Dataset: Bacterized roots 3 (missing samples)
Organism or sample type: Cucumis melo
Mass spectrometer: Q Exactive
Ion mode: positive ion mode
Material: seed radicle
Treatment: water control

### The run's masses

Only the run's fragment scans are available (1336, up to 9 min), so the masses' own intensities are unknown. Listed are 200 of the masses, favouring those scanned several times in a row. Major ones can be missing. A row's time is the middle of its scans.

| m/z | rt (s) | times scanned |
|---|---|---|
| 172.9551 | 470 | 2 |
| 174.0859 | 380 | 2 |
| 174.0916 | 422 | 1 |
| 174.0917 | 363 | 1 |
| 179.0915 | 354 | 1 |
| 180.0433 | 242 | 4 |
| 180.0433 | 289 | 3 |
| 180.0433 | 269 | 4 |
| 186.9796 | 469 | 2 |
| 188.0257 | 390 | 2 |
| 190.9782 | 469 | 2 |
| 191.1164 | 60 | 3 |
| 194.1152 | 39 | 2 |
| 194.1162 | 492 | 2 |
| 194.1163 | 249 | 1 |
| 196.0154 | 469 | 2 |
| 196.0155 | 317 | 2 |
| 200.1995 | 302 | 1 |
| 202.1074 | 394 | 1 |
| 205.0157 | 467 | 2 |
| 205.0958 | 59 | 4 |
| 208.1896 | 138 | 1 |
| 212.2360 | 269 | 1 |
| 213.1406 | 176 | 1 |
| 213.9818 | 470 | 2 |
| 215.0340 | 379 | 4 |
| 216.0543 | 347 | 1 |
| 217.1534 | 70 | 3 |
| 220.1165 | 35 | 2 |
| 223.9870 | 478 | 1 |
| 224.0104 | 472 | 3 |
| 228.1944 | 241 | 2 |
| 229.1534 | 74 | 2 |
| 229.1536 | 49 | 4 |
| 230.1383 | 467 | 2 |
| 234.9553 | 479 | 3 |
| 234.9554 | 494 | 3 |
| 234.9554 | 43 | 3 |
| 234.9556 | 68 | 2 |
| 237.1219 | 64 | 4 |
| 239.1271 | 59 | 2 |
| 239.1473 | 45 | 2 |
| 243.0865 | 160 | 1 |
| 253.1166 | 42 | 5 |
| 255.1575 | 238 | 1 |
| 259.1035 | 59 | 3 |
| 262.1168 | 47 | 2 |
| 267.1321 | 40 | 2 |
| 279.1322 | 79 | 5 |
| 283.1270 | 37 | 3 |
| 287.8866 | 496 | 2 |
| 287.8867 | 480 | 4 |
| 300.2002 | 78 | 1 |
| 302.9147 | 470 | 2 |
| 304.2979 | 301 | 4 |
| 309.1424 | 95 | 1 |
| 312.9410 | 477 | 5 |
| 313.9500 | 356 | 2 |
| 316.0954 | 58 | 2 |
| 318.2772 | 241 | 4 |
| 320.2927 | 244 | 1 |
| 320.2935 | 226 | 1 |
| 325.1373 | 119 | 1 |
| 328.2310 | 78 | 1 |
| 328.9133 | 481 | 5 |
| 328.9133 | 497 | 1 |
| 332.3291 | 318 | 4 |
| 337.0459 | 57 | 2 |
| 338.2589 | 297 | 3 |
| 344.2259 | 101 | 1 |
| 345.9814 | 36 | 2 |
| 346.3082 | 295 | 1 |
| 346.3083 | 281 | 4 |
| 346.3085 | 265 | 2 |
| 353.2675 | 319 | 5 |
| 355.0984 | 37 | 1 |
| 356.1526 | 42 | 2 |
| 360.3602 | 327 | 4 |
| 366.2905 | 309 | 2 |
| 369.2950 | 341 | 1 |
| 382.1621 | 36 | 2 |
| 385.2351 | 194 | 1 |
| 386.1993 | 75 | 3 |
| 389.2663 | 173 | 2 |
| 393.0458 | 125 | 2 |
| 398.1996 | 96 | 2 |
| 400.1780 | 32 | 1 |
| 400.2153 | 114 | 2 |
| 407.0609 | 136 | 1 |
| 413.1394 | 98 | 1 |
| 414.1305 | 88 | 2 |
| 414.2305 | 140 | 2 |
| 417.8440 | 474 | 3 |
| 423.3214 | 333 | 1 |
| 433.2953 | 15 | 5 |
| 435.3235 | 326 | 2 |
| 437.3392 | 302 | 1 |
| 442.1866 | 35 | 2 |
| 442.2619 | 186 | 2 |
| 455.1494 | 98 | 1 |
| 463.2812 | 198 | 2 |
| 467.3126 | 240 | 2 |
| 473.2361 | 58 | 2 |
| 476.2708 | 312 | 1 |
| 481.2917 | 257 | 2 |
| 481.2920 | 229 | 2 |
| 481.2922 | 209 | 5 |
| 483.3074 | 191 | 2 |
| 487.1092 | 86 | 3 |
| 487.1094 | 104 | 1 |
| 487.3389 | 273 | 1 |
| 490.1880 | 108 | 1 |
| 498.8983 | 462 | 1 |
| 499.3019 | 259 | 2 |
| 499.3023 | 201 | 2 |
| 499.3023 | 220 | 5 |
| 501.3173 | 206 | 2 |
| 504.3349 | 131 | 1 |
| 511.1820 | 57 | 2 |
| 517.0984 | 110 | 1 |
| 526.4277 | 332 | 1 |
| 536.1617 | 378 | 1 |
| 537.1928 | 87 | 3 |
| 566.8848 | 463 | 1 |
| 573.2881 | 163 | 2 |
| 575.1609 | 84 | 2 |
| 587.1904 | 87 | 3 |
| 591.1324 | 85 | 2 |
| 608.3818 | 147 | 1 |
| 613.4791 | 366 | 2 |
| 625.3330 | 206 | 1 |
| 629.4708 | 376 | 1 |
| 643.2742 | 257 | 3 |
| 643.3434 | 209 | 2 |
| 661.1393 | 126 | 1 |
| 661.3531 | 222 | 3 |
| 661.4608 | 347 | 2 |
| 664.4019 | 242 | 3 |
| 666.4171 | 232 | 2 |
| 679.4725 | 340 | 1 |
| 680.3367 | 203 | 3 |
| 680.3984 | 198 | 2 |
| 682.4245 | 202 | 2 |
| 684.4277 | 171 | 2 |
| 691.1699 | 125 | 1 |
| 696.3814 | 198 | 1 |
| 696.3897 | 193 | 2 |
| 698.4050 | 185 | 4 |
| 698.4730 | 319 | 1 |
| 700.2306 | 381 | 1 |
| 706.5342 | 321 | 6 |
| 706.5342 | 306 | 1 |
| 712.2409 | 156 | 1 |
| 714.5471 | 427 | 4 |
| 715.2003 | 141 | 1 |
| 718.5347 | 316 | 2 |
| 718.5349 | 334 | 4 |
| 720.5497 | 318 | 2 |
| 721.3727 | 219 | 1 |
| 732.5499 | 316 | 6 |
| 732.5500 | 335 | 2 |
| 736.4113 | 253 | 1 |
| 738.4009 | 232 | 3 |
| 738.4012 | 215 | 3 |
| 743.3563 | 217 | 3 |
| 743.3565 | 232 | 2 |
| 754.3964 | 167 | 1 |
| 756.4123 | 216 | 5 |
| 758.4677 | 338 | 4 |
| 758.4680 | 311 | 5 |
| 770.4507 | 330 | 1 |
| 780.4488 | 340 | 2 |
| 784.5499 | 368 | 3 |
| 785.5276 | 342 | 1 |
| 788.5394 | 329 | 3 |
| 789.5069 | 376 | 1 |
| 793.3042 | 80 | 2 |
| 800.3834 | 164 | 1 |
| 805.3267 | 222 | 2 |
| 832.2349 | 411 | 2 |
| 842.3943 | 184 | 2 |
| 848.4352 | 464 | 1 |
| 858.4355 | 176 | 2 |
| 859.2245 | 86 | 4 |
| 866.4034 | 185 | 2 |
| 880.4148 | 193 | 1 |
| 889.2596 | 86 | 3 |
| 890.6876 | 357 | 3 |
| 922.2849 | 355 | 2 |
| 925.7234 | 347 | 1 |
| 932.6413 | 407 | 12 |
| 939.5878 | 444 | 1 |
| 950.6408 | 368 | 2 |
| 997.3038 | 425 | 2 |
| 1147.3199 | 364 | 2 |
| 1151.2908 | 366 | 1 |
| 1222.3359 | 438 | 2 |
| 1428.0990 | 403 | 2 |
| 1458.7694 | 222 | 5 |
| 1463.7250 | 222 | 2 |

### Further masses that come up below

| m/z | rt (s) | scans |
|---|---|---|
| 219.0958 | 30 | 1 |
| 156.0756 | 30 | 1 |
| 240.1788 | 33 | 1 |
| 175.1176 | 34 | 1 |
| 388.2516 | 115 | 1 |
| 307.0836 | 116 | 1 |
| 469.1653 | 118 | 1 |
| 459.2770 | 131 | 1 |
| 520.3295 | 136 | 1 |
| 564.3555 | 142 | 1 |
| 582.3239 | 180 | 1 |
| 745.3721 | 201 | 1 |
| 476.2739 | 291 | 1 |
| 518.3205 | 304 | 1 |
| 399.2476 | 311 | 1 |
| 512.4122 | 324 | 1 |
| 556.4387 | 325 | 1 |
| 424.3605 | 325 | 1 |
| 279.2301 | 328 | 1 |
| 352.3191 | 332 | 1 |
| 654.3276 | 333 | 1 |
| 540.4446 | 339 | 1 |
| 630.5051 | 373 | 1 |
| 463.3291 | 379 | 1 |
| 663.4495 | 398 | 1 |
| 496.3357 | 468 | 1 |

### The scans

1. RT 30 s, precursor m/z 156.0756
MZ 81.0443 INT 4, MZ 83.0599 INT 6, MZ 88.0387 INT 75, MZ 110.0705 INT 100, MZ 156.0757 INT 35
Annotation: [M+H]+ of C6H9N3O2, probably histidine, NC(Cc1c[nH]cn1)C(=O)O. Class: Carboxylic acids and derivatives.
Candidates for C6H9N3O2 [M+H]+, with the chance of each: histidine, NC(Cc1c[nH]cn1)C(=O)O 0.76; none of these 0.24
Assigned peaks: m/z 83.0599 C4H7N2+ (C2H3NO2 lost); m/z 88.0387 C3H6NO2+ (C3H4N2 lost); m/z 110.0705 C5H8N3+ histidine immonium; m/z 156.0757 C6H10N3O2+ (precursor)

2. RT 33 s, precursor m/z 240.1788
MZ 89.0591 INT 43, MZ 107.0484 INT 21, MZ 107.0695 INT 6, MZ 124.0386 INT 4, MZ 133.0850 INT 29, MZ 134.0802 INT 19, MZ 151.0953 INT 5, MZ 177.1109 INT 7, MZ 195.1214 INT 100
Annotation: [M+NH4]+ of C10H22O5, probably 3,6,9,12-Tetraoxatetradecan-1-ol, CCOCCOCCOCCOCCO. Class: Organooxygen compounds.
Candidates for C10H22O5 [M+NH4]+, with the chance of each: 3,6,9,12-Tetraoxatetradecan-1-ol, CCOCCOCCOCCOCCO 0.71; none of these 0.29
Assigned peaks: m/z 89.0591 C4H9O2+; m/z 107.0484 C7H7O+; m/z 107.0695 C4H11O3+; m/z 151.0953 C6H15O4+ (C4H11NO lost); m/z 177.1109 C8H17O4+; m/z 195.1214 C8H19O5+ (C2H7N lost)

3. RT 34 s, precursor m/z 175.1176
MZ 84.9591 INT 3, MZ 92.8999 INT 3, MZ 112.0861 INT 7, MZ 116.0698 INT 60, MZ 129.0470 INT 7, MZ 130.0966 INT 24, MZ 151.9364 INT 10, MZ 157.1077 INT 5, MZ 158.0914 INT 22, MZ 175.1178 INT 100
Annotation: Tentatively Arginine, NC(N)=NCCCC(N)C(=O)O (C6H14N4O2, [M+H]+).
Candidates for C6H14N4O2 [M+H]+, with the chance of each: Arginine, NC(N)=NCCCC(N)C(=O)O 0.57; none of these 0.43
Assigned peaks: m/z 112.0861 C5H10N3+ (CH5NO2 lost); m/z 116.0698 C5H10NO2+ (CH5N3 lost); m/z 130.0966 C5H12N3O+ (CH3NO lost); m/z 157.1077 C6H13N4O+ (H2O lost); m/z 158.0914 C6H12N3O2+ (NH3 lost); m/z 175.1178 C6H15N4O2+ (precursor)

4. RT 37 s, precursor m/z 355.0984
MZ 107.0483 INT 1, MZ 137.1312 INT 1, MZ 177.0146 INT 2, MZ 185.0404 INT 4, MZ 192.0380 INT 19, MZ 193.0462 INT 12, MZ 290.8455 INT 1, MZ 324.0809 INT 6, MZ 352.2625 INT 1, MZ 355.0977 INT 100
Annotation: [M+Na]+ of C14H20O9; a weak lead is Leonuriside A, COc1cc(O)cc(OC)c1OC1OC(CO)C(O)C(O)C1O or something close to it. Class: Organooxygen compounds.
Candidates for C14H20O9 [M+Na]+, with the chance of each: Leonuriside A, COc1cc(O)cc(OC)c1OC1OC(CO)C(O)C(O)C1O 0.32; Koaburaside, COc1cc(OC2OC(CO)C(O)C(O)C2O)cc(OC)c1O 0.16; none of these 0.52
Assigned peaks: m/z 107.0483 C7H7O+; m/z 137.1312 C10H17+; m/z 177.0146 C7H6NaO4+; m/z 185.0404 C6H10NaO5+; m/z 192.0380 C8H9NaO4+•; m/z 193.0462 C8H10NaO4+; m/z 355.0977 C14H20NaO9+ (precursor)

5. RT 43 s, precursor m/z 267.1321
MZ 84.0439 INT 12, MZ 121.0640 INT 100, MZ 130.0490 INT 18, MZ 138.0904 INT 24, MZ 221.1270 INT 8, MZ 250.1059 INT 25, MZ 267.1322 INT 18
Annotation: [M+H]+ of C13H18N2O4, probably gamma-glutamyltyramine, NC(CCC(=O)NCCc1ccc(O)cc1)C(=O)O. Class: Carboxylic acids and derivatives.
Candidates for C13H18N2O4 [M+H]+, with the chance of each: gamma-glutamyltyramine, NC(CCC(=O)NCCc1ccc(O)cc1)C(=O)O 0.72; NC(=O)CCC(NCCc1ccc(O)cc1)C(=O)O 0.03; none of these 0.25
Assigned peaks: m/z 84.0439 C4H6NO+; m/z 121.0640 C8H9O+; m/z 130.0490 C5H8NO3+; m/z 138.0904 C8H12NO+; m/z 221.1270 C12H17N2O2+ (CH2O2 lost); m/z 250.1059 C13H16NO4+ (NH3 lost); m/z 267.1322 C13H19N2O4+ (precursor)

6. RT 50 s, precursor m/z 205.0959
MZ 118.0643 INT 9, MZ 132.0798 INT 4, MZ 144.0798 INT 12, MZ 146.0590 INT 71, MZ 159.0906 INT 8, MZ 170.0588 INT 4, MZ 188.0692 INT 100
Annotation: Tryptophan, C11H12N2O2, [M+H]+, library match (level 2). SMILES NC(Cc1c[nH]c2ccccc12)C(=O)O Could also be O=C(O)CNCc1c[nH]c2ccccc12. Compound class: Indoles and derivatives.
Assigned peaks: m/z 118.0643 C8H8N+ (C3H5NO2 lost); m/z 132.0798 C9H10N+ (C2H3NO2 lost); m/z 144.0798 C10H10N+ (CH3NO2 lost); m/z 146.0590 C9H8NO+ (C2H5NO lost); m/z 159.0906 C10H11N2+ (CH2O2 lost); m/z 170.0588 C11H8NO+ (H2O + NH3 lost); m/z 188.0692 C11H10NO2+ (NH3 lost)

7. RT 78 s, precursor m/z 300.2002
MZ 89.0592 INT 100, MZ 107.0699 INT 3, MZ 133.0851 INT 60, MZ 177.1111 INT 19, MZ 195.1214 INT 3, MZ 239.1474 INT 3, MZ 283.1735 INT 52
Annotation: [M+NH4]+ of C12H26O7: Hexaethylene glycol, OCCOCCOCCOCCOCCOCCO. Class: Organooxygen compounds.
Candidates for C12H26O7 [M+NH4]+, with the chance of each: Hexaethylene glycol, OCCOCCOCCOCCOCCOCCO 0.95; none of these 0.05
Assigned peaks: m/z 89.0592 C4H9O2+; m/z 133.0851 C6H13O3+; m/z 283.1735 C12H27O7+ (NH3 lost)

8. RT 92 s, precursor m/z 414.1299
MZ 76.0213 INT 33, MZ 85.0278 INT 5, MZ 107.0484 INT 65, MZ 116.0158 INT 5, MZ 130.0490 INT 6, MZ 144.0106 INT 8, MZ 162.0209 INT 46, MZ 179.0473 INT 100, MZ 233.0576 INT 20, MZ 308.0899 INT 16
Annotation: [M+H]+ of C17H23N3O7S; a weak lead is S-(4-Hydroxybenzyl)glutathione, NC(CCC(=O)NC(CSCc1ccc(O)cc1)C(=O)NCC(=O)O)C(=O)O or something close to it. Class: Carboxylic acids and derivatives.
Candidates for C17H23N3O7S [M+H]+, with the chance of each: S-(4-Hydroxybenzyl)glutathione, NC(CCC(=O)NC(CSCc1ccc(O)cc1)C(=O)NCC(=O)O)C(=O)O 0.17; NC(CCC(=O)NC(CSCc1ccccc1O)C(=O)NCC(=O)O)C(=O)O 0.03; none of these 0.80
Assigned peaks: m/z 76.0213 C2H6NS+; m/z 85.0278 C4H5O2+; m/z 107.0484 C7H7O+; m/z 116.0158 C4H6NOS+; m/z 130.0490 C5H8NO3+; m/z 144.0106 C5H6NO2S+; m/z 162.0209 C5H8NO3S+; m/z 308.0899 C10H18N3O6S+

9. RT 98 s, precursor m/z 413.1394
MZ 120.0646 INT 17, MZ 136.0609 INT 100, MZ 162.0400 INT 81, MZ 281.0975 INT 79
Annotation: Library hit: N6-Threonylcarbamoyladenosine; C15H20N6O8; [M+H]+; CC(O)C(NC(=O)Nc1ncnc2c1ncn2C1OC(CO)C(O)C1O)C(=O)O.
Assigned peaks: m/z 120.0646 C4H10NO3+; m/z 136.0609 C5H6N5+ protonated adenine; m/z 162.0400 C6H4N5O+; m/z 281.0975 C10H13N6O4+

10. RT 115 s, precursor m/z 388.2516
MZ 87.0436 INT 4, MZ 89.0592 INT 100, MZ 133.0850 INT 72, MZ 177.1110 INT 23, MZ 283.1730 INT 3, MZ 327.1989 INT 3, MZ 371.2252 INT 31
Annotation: [M+NH4]+ of C16H34O9: Octaethylene glycol, OCCOCCOCCOCCOCCOCCOCCOCCO.
Candidates for C16H34O9 [M+NH4]+, with the chance of each: Octaethylene glycol, OCCOCCOCCOCCOCCOCCOCCOCCO 0.91; none of these 0.09
Assigned peaks: m/z 87.0436 C4H7O2+; m/z 89.0592 C4H9O2+; m/z 133.0850 C6H13O3+; m/z 177.1110 C8H17O4+; m/z 371.2252 C16H35O9+ (NH3 lost)

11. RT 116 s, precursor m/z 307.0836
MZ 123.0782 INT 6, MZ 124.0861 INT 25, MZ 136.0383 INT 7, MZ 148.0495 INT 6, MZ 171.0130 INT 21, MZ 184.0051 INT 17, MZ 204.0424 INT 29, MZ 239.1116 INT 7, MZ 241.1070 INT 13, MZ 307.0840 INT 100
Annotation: [M+H]+ of C13H14N4O3S, probably Cc1cc(C)nc(NS(=O)(=O)c2ccc(NC=O)cc2)n1. Class: Benzene and substituted derivatives.
Candidates for C13H14N4O3S [M+H]+, with the chance of each: Cc1cc(C)nc(NS(=O)(=O)c2ccc(NC=O)cc2)n1 0.71; none of these 0.29
Assigned peaks: m/z 123.0782 C6H9N3+•; m/z 124.0861 C6H10N3+; m/z 136.0383 C7H6NO2+; m/z 148.0495 C7H6N3O+; m/z 184.0051 C7H6NO3S+; m/z 204.0424 C6H10N3O3S+; m/z 241.1070 C13H13N4O+ (H2O2S lost); m/z 307.0840 C13H15N4O3S+ (precursor)

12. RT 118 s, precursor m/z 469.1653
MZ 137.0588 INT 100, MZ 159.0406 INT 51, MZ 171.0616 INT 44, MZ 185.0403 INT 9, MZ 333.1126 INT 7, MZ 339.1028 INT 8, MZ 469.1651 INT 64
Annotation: [M+Na]+ of C20H30O11; probably CCC(C)(O)C(O)C(=O)OCc1ccc(OC2OC(CO)C(O)C(O)C2O)c(OC)c1 or a near isomer. Class: Organooxygen compounds.
Candidates for C20H30O11 [M+Na]+, with the chance of each: CCC(C)(O)C(O)C(=O)OCc1ccc(OC2OC(CO)C(O)C(O)C2O)c(OC)c1 0.23; none of these 0.77
Assigned peaks: m/z 137.0588 C8H9O2+; m/z 159.0406 C8H8NaO2+; m/z 171.0616 C6H12NaO4+; m/z 185.0403 C6H10NaO5+; m/z 333.1126 C12H22NaO9+; m/z 339.1028 C14H20NaO8+; m/z 469.1651 C20H30NaO11+ (precursor)

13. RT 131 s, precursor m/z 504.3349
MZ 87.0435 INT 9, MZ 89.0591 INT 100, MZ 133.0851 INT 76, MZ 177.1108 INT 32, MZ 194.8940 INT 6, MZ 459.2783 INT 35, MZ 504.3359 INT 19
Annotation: Tentatively CCOCCOCCOCCOCCOCCOCCOCCOCCOCCOCCO (C22H46O11, [M+NH4]+).
Candidates for C22H46O11 [M+NH4]+, with the chance of each: CCOCCOCCOCCOCCOCCOCCOCCOCCOCCOCCO 0.64; OCCOCCOCCOCCOCCCCOCCOCCOCCOCCOCCO 0.03; none of these 0.33
Assigned peaks: m/z 87.0435 C4H7O2+; m/z 89.0591 C4H9O2+; m/z 133.0851 C6H13O3+; m/z 177.1108 C8H17O4+; m/z 459.2783 C20H43O11+ (C2H7N lost); m/z 504.3359 C22H50NO11+ (precursor)

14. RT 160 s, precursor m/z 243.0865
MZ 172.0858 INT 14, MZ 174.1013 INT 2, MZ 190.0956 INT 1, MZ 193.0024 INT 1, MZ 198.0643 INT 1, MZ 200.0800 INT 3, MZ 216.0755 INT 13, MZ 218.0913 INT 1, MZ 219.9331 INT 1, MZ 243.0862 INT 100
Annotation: Neutral formula C12H10N4O2 ([M+H]+); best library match lumichrome, SMILES Cc1cc2nc3[nH]c(=O)[nH]c(=O)c3nc2cc1C. (Organoheterocyclic compounds > Pteridines and derivatives).
Assigned peaks: m/z 172.0858 C10H10N3+ (C2HNO2 lost); m/z 198.0643 C11H8N3O+ (CH3NO lost); m/z 200.0800 C11H10N3O+ (HNCO lost); m/z 216.0755 C11H10N3O2+ (HCN lost); m/z 243.0862 C12H11N4O2+ (precursor)

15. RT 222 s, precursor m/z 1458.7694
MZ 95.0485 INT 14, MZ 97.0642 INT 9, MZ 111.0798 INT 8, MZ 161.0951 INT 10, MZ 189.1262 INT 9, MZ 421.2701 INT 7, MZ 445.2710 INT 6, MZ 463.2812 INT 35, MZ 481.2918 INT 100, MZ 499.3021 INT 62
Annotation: [2M+NH4]+ of C38H56O13; a weak lead is Cucurbitacin B 2-O-beta-D-glucoside, CC(=O)OC(C)(C)C=CC(=O)C(C)(O)C1C(O)CC2(C)C3CC=C4C(CC(OC5OC(CO)C(O)C(O)C5O)C(=O)C4(C)C)C3(C)C(=O)CC12C or something close to it. Another ion of the same compound would help confirm this.
Assigned peaks: m/z 95.0485 C6H7O+; m/z 97.0642 C6H9O+; m/z 111.0798 C7H11O+; m/z 161.0951 C11H13O+; m/z 189.1262 C13H17O+; m/z 421.2701 C28H37O3+; m/z 445.2710 C30H37O3+; m/z 463.2812 C30H39O4+; m/z 481.2918 C30H41O5+; m/z 499.3021 C30H43O6+

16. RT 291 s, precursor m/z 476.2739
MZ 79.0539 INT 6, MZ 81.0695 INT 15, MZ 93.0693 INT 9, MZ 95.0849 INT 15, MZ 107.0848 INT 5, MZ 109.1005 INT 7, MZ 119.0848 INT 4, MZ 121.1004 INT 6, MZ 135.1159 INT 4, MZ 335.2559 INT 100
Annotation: Level 3: LPE 18:3 | C23H42NO7P | [M+H]+. Double-bond position and branching are not determined.
Assigned peaks: m/z 79.0539 C6H7+; m/z 81.0695 C6H9+; m/z 93.0693 C7H9+; m/z 95.0849 C7H11+; m/z 107.0848 C8H11+; m/z 109.1005 C8H13+; m/z 121.1004 C9H13+; m/z 335.2559 C21H35O3+

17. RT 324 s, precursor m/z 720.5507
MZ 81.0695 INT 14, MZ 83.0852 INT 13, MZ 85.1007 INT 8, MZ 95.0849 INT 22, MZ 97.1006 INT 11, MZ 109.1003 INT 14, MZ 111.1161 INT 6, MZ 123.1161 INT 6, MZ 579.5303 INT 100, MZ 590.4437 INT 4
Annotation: Level 3: PE 34:0 | C39H78NO8P | [M+H]+.
Assigned peaks: m/z 81.0695 C6H9+; m/z 83.0852 C6H11+; m/z 85.1007 C6H13+; m/z 95.0849 C7H11+; m/z 97.1006 C7H13+; m/z 109.1003 C8H13+; m/z 111.1161 C8H15+; m/z 123.1161 C9H15+; m/z 579.5303 C37H71O4+

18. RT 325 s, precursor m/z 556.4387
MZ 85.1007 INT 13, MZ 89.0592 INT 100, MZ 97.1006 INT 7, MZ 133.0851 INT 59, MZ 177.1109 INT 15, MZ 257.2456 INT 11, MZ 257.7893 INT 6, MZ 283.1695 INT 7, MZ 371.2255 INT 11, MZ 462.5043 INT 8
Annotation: [M+NH4]+ of C28H58O9; a weak lead is Octaethylene glycol monododecyl ether, CCCCCCCCCCCCOCCOCCOCCOCCOCCOCCOCCOCCO or something close to it. Class: Organooxygen compounds.
Assigned peaks: m/z 85.1007 C6H13+; m/z 89.0592 C4H9O2+; m/z 97.1006 C7H13+; m/z 133.0851 C6H13O3+; m/z 177.1109 C8H17O4+; m/z 257.2456 C16H33O2+; m/z 371.2255 C16H35O9+

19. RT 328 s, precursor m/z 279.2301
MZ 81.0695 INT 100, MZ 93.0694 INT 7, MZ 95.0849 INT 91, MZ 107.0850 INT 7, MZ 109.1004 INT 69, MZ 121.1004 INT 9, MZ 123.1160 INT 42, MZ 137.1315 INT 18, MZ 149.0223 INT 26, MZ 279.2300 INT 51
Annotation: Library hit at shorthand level: FA 18:3 | C18H30O2 | [M+H]+.
Assigned peaks: m/z 81.0695 C6H9+; m/z 93.0694 C7H9+; m/z 95.0849 C7H11+; m/z 107.0850 C8H11+; m/z 109.1004 C8H13+; m/z 121.1004 C9H13+; m/z 123.1160 C9H15+; m/z 137.1315 C10H17+; m/z 279.2300 C18H31O2+ (precursor)

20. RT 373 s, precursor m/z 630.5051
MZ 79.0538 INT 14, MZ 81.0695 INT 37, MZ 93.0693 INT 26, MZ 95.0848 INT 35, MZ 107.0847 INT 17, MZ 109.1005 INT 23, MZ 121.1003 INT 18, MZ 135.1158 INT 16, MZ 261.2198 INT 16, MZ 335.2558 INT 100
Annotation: [M+NH4]+ of DG 18:3_18:3, C39H64O5 (rule-based lipid annotation). Chain lengths come from the fragments; sn-positions and double-bond positions are open.
Assigned peaks: m/z 79.0538 C6H7+; m/z 81.0695 C6H9+; m/z 93.0693 C7H9+; m/z 95.0848 C7H11+; m/z 107.0847 C8H11+; m/z 109.1005 C8H13+; m/z 121.1003 C9H13+; m/z 135.1158 C10H15+; m/z 261.2198 C18H29O+; m/z 335.2558 C21H35O3+

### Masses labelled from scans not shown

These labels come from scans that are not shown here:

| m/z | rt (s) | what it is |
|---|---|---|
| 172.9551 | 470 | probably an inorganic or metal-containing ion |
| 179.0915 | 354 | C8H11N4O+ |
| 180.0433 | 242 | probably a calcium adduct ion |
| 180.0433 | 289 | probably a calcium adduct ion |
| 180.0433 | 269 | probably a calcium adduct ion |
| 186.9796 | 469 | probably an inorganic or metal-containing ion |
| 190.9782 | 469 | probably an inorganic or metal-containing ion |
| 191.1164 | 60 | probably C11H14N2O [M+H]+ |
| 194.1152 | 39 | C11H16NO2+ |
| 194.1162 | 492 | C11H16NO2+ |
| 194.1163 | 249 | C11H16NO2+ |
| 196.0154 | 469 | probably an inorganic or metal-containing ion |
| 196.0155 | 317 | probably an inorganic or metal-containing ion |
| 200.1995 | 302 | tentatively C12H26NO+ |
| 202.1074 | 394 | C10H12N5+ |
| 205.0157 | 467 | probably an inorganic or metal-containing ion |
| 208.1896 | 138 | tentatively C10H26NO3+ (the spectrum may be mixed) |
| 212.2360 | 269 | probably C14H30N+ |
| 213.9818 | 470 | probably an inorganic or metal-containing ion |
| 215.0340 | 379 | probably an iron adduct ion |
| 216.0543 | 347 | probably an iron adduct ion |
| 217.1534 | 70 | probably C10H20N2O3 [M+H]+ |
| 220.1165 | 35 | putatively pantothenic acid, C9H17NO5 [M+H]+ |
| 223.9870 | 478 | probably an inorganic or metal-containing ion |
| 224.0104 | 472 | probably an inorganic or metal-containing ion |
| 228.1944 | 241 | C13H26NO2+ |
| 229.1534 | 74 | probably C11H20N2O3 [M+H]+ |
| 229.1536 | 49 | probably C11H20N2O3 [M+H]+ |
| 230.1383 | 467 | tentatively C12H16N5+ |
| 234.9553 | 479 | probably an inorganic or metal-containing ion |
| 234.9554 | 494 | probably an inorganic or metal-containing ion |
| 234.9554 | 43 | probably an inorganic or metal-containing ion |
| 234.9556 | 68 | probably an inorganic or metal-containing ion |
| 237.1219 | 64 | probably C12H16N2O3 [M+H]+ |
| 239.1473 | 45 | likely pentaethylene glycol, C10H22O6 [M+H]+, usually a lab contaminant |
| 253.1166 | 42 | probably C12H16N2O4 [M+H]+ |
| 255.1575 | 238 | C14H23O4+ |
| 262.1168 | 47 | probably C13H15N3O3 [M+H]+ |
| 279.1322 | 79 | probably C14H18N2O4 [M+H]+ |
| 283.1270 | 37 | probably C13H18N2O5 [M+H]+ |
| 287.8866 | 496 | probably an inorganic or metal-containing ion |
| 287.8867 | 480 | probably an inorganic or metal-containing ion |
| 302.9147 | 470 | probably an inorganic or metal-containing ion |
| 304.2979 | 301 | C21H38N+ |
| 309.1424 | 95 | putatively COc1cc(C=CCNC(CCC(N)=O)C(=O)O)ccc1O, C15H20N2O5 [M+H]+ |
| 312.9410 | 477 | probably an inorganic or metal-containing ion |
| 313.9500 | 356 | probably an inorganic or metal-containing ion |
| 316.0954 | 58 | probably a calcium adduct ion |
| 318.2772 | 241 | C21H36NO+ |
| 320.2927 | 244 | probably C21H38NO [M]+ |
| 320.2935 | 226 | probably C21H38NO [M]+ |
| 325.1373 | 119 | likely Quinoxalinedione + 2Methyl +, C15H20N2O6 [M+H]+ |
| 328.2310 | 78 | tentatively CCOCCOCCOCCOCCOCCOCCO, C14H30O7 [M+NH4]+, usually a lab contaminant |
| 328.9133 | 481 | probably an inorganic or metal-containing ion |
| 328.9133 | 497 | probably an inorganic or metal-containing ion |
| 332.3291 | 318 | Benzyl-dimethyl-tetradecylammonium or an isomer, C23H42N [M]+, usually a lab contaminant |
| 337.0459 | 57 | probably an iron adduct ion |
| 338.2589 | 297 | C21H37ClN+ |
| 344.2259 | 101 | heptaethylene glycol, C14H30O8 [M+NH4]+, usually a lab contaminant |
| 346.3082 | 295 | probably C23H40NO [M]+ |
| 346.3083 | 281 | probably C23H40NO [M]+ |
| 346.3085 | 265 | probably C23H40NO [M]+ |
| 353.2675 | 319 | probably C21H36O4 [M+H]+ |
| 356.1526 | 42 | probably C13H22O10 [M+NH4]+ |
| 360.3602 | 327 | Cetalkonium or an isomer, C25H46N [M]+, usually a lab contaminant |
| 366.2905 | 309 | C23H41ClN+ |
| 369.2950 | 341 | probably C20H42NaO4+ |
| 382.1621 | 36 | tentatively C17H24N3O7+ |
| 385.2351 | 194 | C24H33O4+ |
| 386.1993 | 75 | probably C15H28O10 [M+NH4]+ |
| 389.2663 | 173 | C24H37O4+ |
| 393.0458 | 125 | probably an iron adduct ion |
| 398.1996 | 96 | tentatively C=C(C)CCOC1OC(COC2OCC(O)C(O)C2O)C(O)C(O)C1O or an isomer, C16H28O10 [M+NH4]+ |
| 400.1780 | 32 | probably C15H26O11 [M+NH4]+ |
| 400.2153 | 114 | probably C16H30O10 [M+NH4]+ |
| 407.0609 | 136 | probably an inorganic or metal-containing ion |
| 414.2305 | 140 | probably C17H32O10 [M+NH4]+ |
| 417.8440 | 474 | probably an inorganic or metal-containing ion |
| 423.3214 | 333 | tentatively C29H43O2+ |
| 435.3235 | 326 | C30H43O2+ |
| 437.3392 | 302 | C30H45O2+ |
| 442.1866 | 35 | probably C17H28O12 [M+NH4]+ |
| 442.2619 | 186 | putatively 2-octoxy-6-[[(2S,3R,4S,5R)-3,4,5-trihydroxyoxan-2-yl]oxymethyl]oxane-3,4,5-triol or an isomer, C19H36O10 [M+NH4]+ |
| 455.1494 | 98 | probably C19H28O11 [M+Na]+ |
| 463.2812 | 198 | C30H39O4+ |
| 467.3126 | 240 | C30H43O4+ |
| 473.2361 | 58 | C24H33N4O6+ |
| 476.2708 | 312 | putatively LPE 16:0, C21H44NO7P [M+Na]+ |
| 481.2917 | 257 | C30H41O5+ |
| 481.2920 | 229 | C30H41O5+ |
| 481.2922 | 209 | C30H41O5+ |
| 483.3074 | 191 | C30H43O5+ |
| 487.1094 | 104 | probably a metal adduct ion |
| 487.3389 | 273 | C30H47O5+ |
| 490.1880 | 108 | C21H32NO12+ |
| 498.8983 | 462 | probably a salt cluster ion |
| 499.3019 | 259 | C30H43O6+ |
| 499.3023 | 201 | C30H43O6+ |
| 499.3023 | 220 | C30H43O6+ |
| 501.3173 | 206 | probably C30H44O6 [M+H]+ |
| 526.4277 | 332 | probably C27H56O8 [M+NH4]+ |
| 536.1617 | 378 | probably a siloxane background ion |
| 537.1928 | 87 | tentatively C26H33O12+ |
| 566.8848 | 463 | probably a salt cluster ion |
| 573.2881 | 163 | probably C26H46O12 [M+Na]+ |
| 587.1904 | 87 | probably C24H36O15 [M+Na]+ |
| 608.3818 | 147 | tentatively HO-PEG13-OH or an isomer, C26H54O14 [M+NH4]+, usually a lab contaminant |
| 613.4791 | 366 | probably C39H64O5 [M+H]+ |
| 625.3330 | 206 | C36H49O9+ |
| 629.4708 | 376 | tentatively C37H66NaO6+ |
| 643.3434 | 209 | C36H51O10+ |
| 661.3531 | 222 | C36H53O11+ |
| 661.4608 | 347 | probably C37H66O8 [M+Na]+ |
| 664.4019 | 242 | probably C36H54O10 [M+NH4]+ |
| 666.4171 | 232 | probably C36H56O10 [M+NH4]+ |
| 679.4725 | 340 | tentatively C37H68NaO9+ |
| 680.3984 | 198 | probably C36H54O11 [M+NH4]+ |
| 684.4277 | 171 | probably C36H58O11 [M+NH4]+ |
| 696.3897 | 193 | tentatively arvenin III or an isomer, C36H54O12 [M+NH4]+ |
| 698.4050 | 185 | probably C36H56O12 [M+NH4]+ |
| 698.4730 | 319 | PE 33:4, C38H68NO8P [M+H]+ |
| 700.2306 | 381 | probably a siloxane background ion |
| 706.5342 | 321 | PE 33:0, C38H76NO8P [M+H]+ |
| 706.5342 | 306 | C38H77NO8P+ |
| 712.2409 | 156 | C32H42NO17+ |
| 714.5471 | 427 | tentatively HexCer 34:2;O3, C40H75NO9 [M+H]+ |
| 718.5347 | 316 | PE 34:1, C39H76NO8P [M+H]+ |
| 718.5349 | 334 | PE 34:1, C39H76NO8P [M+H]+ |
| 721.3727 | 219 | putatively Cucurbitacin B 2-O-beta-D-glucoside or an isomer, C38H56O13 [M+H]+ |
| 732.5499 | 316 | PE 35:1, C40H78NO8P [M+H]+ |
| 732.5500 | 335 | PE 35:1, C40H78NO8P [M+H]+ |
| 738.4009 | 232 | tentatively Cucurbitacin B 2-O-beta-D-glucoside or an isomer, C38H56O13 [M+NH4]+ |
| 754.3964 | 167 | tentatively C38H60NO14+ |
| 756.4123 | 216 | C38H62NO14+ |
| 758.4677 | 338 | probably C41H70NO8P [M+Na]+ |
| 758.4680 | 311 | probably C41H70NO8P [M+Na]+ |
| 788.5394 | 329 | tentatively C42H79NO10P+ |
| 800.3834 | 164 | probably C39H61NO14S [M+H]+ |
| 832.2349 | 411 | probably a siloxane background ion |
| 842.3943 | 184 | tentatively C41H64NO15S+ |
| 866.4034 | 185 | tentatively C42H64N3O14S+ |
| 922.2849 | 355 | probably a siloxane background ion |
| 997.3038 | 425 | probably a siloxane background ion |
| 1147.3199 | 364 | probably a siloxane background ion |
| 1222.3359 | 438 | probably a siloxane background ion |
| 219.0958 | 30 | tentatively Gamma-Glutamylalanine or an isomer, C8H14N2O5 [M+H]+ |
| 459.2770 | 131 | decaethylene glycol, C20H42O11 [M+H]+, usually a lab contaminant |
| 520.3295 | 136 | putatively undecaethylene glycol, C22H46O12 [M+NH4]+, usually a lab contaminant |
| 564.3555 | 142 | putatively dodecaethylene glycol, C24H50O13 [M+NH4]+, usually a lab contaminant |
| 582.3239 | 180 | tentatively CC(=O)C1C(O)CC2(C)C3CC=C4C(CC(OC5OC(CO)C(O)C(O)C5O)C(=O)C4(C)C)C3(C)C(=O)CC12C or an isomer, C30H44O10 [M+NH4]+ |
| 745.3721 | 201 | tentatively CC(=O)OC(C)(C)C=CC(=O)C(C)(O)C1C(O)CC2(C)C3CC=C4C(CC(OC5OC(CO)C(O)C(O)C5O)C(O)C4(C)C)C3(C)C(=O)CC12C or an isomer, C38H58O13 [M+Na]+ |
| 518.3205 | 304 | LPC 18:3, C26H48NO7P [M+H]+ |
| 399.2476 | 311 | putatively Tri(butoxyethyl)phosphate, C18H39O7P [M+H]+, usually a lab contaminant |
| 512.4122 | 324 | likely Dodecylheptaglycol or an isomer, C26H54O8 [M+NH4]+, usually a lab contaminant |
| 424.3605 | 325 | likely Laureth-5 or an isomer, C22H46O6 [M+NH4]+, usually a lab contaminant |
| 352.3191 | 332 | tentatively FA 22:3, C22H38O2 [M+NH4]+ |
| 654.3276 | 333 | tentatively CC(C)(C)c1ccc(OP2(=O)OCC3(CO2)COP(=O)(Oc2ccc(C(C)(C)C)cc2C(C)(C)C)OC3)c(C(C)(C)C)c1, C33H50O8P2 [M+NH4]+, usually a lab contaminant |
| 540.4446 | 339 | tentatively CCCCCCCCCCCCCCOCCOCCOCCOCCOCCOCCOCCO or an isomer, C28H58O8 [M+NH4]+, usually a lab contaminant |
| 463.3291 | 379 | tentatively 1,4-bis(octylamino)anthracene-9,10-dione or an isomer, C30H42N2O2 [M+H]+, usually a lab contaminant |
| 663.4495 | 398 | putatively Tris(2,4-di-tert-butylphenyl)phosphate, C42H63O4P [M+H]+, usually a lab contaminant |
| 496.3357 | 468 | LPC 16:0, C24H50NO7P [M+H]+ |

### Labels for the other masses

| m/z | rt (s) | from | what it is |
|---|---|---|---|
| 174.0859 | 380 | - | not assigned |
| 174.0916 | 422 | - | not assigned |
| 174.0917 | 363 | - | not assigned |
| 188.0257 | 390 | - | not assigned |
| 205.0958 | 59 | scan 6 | putatively Tryptophan or an isomer, C11H12N2O2 [M+H]+ |
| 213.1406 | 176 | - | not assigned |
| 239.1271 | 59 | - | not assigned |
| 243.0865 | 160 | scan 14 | putatively lumichrome, C12H10N4O2 [M+H]+ |
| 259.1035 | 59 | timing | probably [M+Na]+ of the molecule that gives 237.1219 (C12H16N2O3) |
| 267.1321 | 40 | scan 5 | likely gamma-glutamyltyramine, C13H18N2O4 [M+H]+ |
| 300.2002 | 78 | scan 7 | Hexaethylene glycol, C12H26O7 [M+NH4]+, usually a lab contaminant |
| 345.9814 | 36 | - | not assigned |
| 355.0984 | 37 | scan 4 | tentatively Leonuriside A or an isomer, C14H20O9 [M+Na]+ |
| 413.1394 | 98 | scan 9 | putatively N6-Threonylcarbamoyladenosine, C15H20N6O8 [M+H]+ |
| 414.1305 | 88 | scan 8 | tentatively S-(4-Hydroxybenzyl)glutathione or an isomer, C17H23N3O7S [M+H]+ |
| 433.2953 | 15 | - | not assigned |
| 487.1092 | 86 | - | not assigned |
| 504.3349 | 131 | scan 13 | tentatively CCOCCOCCOCCOCCOCCOCCOCCOCCOCCOCCO, C22H46O11 [M+NH4]+, usually a lab contaminant |
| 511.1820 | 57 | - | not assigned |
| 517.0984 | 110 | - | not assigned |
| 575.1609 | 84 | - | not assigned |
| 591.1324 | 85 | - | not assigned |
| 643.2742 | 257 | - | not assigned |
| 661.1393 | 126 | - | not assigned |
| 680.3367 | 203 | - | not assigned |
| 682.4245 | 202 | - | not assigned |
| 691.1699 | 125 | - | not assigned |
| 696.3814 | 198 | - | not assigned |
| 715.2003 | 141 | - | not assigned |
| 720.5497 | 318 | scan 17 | PE 34:0, C39H78NO8P [M+H]+ |
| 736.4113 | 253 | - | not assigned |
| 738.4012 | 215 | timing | probably [M+NH4]+ of the molecule that gives 721.3727 (putatively Cucurbitacin B 2-O-beta-D-glucoside or an isomer) |
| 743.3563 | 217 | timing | probably [M+Na]+ of the molecule that gives 721.3727 (putatively Cucurbitacin B 2-O-beta-D-glucoside or an isomer) |
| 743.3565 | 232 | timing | probably [M+Na]+ of the molecule that gives 738.4009 (tentatively Cucurbitacin B 2-O-beta-D-glucoside or an isomer) |
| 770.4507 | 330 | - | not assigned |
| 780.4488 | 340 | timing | probably [M+2Na-H]+ of the molecule that gives 758.4677 (C41H70NO8P) |
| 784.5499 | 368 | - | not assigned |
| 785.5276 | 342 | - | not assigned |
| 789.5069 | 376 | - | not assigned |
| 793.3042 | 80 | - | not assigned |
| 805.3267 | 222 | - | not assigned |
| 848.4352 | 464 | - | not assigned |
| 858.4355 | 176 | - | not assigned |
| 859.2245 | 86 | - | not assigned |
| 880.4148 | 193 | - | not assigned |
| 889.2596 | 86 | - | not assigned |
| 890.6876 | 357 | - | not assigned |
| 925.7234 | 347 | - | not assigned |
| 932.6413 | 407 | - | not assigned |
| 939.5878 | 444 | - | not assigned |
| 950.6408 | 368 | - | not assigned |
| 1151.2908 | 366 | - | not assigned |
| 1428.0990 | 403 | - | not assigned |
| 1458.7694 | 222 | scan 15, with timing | probably [2M+NH4]+ of the molecule that gives 721.3727 (putatively Cucurbitacin B 2-O-beta-D-glucoside or an isomer) |
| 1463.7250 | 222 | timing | probably [2M+Na]+ of the molecule that gives 721.3727 (putatively Cucurbitacin B 2-O-beta-D-glucoside or an isomer) |
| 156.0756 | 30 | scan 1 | likely histidine, C6H9N3O2 [M+H]+ |
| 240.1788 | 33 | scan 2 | likely 3,6,9,12-Tetraoxatetradecan-1-ol, C10H22O5 [M+NH4]+, usually a lab contaminant |
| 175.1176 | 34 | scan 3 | tentatively Arginine, C6H14N4O2 [M+H]+ |
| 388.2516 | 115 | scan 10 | Octaethylene glycol, C16H34O9 [M+NH4]+, usually a lab contaminant |
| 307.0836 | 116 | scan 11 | likely Cc1cc(C)nc(NS(=O)(=O)c2ccc(NC=O)cc2)n1, C13H14N4O3S [M+H]+ |
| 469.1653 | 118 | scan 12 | likely CCC(C)(O)C(O)C(=O)OCc1ccc(OC2OC(CO)C(O)C(O)C2O)c(OC)c1 or an isomer, C20H30O11 [M+Na]+ |
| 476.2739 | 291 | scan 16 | LPE 18:3, C23H42NO7P [M+H]+ |
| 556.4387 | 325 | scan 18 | tentatively Octaethylene glycol monododecyl ether or an isomer, C28H58O9 [M+NH4]+, usually a lab contaminant |
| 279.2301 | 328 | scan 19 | putatively FA 18:3, C18H30O2 [M+H]+ |
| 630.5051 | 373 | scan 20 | DG 18:3_18:3, C39H64O5 [M+NH4]+ |

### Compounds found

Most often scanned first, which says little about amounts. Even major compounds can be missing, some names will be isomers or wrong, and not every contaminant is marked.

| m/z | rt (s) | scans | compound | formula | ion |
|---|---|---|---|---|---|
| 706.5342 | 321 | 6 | PE 33:0 | C38H76NO8P | [M+H]+ |
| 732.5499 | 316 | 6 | PE 35:1 | C40H78NO8P | [M+H]+ |
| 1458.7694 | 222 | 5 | putatively Cucurbitacin B 2-O-beta-D-glucoside or an isomer | C38H56O13 | probably [2M+NH4]+ |
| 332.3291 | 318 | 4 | Benzyl-dimethyl-tetradecylammonium or an isomer, usually a lab contaminant | C23H42N | [M]+ |
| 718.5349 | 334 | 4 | PE 34:1 | C39H76NO8P | [M+H]+ |
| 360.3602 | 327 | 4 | Cetalkonium or an isomer, usually a lab contaminant | C25H46N | [M]+ |
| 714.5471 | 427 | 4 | tentatively HexCer 34:2;O3 | C40H75NO9 | [M+H]+ |
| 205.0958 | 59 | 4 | putatively Tryptophan or an isomer | C11H12N2O2 | [M+H]+ |
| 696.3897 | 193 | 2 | tentatively arvenin III or an isomer | C36H54O12 | [M+NH4]+ |
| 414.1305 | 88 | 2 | tentatively S-(4-Hydroxybenzyl)glutathione or an isomer | C17H23N3O7S | [M+H]+ |
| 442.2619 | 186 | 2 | putatively 2-octoxy-6-[[(2S,3R,4S,5R)-3,4,5-trihydroxyoxan-2-yl]oxymethyl]oxane-3,4,5-triol or an isomer | C19H36O10 | [M+NH4]+ |
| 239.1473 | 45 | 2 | likely pentaethylene glycol, usually a lab contaminant | C10H22O6 | [M+H]+ |
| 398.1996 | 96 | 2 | tentatively C=C(C)CCOC1OC(COC2OCC(O)C(O)C2O)C(O)C(O)C1O or an isomer | C16H28O10 | [M+NH4]+ |
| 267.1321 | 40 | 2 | likely gamma-glutamyltyramine | C13H18N2O4 | [M+H]+ |
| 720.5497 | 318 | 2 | PE 34:0 | C39H78NO8P | [M+H]+ |
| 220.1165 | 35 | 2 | putatively pantothenic acid | C9H17NO5 | [M+H]+ |
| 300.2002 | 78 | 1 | Hexaethylene glycol, usually a lab contaminant | C12H26O7 | [M+NH4]+ |
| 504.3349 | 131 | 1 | tentatively CCOCCOCCOCCOCCOCCOCCOCCOCCOCCOCCO, usually a lab contaminant | C22H46O11 | [M+NH4]+ |
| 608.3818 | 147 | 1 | tentatively HO-PEG13-OH or an isomer, usually a lab contaminant | C26H54O14 | [M+NH4]+ |
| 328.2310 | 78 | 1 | tentatively CCOCCOCCOCCOCCOCCOCCO, usually a lab contaminant | C14H30O7 | [M+NH4]+ |
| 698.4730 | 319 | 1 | PE 33:4 | C38H68NO8P | [M+H]+ |
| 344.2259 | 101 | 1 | heptaethylene glycol, usually a lab contaminant | C14H30O8 | [M+NH4]+ |
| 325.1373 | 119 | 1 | likely Quinoxalinedione + 2Methyl + | C15H20N2O6 | [M+H]+ |
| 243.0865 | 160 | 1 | putatively lumichrome | C12H10N4O2 | [M+H]+ |
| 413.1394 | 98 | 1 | putatively N6-Threonylcarbamoyladenosine | C15H20N6O8 | [M+H]+ |
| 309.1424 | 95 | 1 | putatively COc1cc(C=CCNC(CCC(N)=O)C(=O)O)ccc1O | C15H20N2O5 | [M+H]+ |
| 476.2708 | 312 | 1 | putatively LPE 16:0 | C21H44NO7P | [M+Na]+ |
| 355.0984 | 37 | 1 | tentatively Leonuriside A or an isomer | C14H20O9 | [M+Na]+ |
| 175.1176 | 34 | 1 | tentatively Arginine | C6H14N4O2 | [M+H]+ |
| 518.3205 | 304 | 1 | LPC 18:3 | C26H48NO7P | [M+H]+ |
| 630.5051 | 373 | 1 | DG 18:3_18:3 | C39H64O5 | [M+NH4]+ |
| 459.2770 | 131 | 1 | decaethylene glycol, usually a lab contaminant | C20H42O11 | [M+H]+ |
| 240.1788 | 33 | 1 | likely 3,6,9,12-Tetraoxatetradecan-1-ol, usually a lab contaminant | C10H22O5 | [M+NH4]+ |
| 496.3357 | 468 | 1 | LPC 16:0 | C24H50NO7P | [M+H]+ |
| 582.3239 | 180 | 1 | tentatively CC(=O)C1C(O)CC2(C)C3CC=C4C(CC(OC5OC(CO)C(O)C(O)C5O)C(=O)C4(C)C)C3(C)C(=O)CC12C or an isomer | C30H44O10 | [M+NH4]+ |
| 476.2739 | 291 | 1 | LPE 18:3 | C23H42NO7P | [M+H]+ |
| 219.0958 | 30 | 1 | tentatively Gamma-Glutamylalanine or an isomer | C8H14N2O5 | [M+H]+ |
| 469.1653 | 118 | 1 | likely CCC(C)(O)C(O)C(=O)OCc1ccc(OC2OC(CO)C(O)C(O)C2O)c(OC)c1 or an isomer | C20H30O11 | [M+Na]+ |
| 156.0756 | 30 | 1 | likely histidine | C6H9N3O2 | [M+H]+ |
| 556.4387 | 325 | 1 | tentatively Octaethylene glycol monododecyl ether or an isomer, usually a lab contaminant | C28H58O9 | [M+NH4]+ |
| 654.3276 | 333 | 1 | tentatively CC(C)(C)c1ccc(OP2(=O)OCC3(CO2)COP(=O)(Oc2ccc(C(C)(C)C)cc2C(C)(C)C)OC3)c(C(C)(C)C)c1, usually a lab contaminant | C33H50O8P2 | [M+NH4]+ |
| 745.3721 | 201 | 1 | tentatively CC(=O)OC(C)(C)C=CC(=O)C(C)(O)C1C(O)CC2(C)C3CC=C4C(CC(OC5OC(CO)C(O)C(O)C5O)C(O)C4(C)C)C3(C)C(=O)CC12C or an isomer | C38H58O13 | [M+Na]+ |
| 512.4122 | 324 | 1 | likely Dodecylheptaglycol or an isomer, usually a lab contaminant | C26H54O8 | [M+NH4]+ |
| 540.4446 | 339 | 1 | tentatively CCCCCCCCCCCCCCOCCOCCOCCOCCOCCOCCOCCO or an isomer, usually a lab contaminant | C28H58O8 | [M+NH4]+ |
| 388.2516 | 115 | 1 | Octaethylene glycol, usually a lab contaminant | C16H34O9 | [M+NH4]+ |
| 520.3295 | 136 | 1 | putatively undecaethylene glycol, usually a lab contaminant | C22H46O12 | [M+NH4]+ |
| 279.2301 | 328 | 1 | putatively FA 18:3 | C18H30O2 | [M+H]+ |
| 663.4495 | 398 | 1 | putatively Tris(2,4-di-tert-butylphenyl)phosphate, usually a lab contaminant | C42H63O4P | [M+H]+ |
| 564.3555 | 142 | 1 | putatively dodecaethylene glycol, usually a lab contaminant | C24H50O13 | [M+NH4]+ |
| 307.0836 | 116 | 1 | likely Cc1cc(C)nc(NS(=O)(=O)c2ccc(NC=O)cc2)n1 | C13H14N4O3S | [M+H]+ |
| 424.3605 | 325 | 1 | likely Laureth-5 or an isomer, usually a lab contaminant | C22H46O6 | [M+NH4]+ |
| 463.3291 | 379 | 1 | tentatively 1,4-bis(octylamino)anthracene-9,10-dione or an isomer, usually a lab contaminant | C30H42N2O2 | [M+H]+ |
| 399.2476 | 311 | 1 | putatively Tri(butoxyethyl)phosphate, usually a lab contaminant | C18H39O7P | [M+H]+ |
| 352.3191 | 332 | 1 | tentatively FA 22:3 | C22H38O2 | [M+NH4]+ |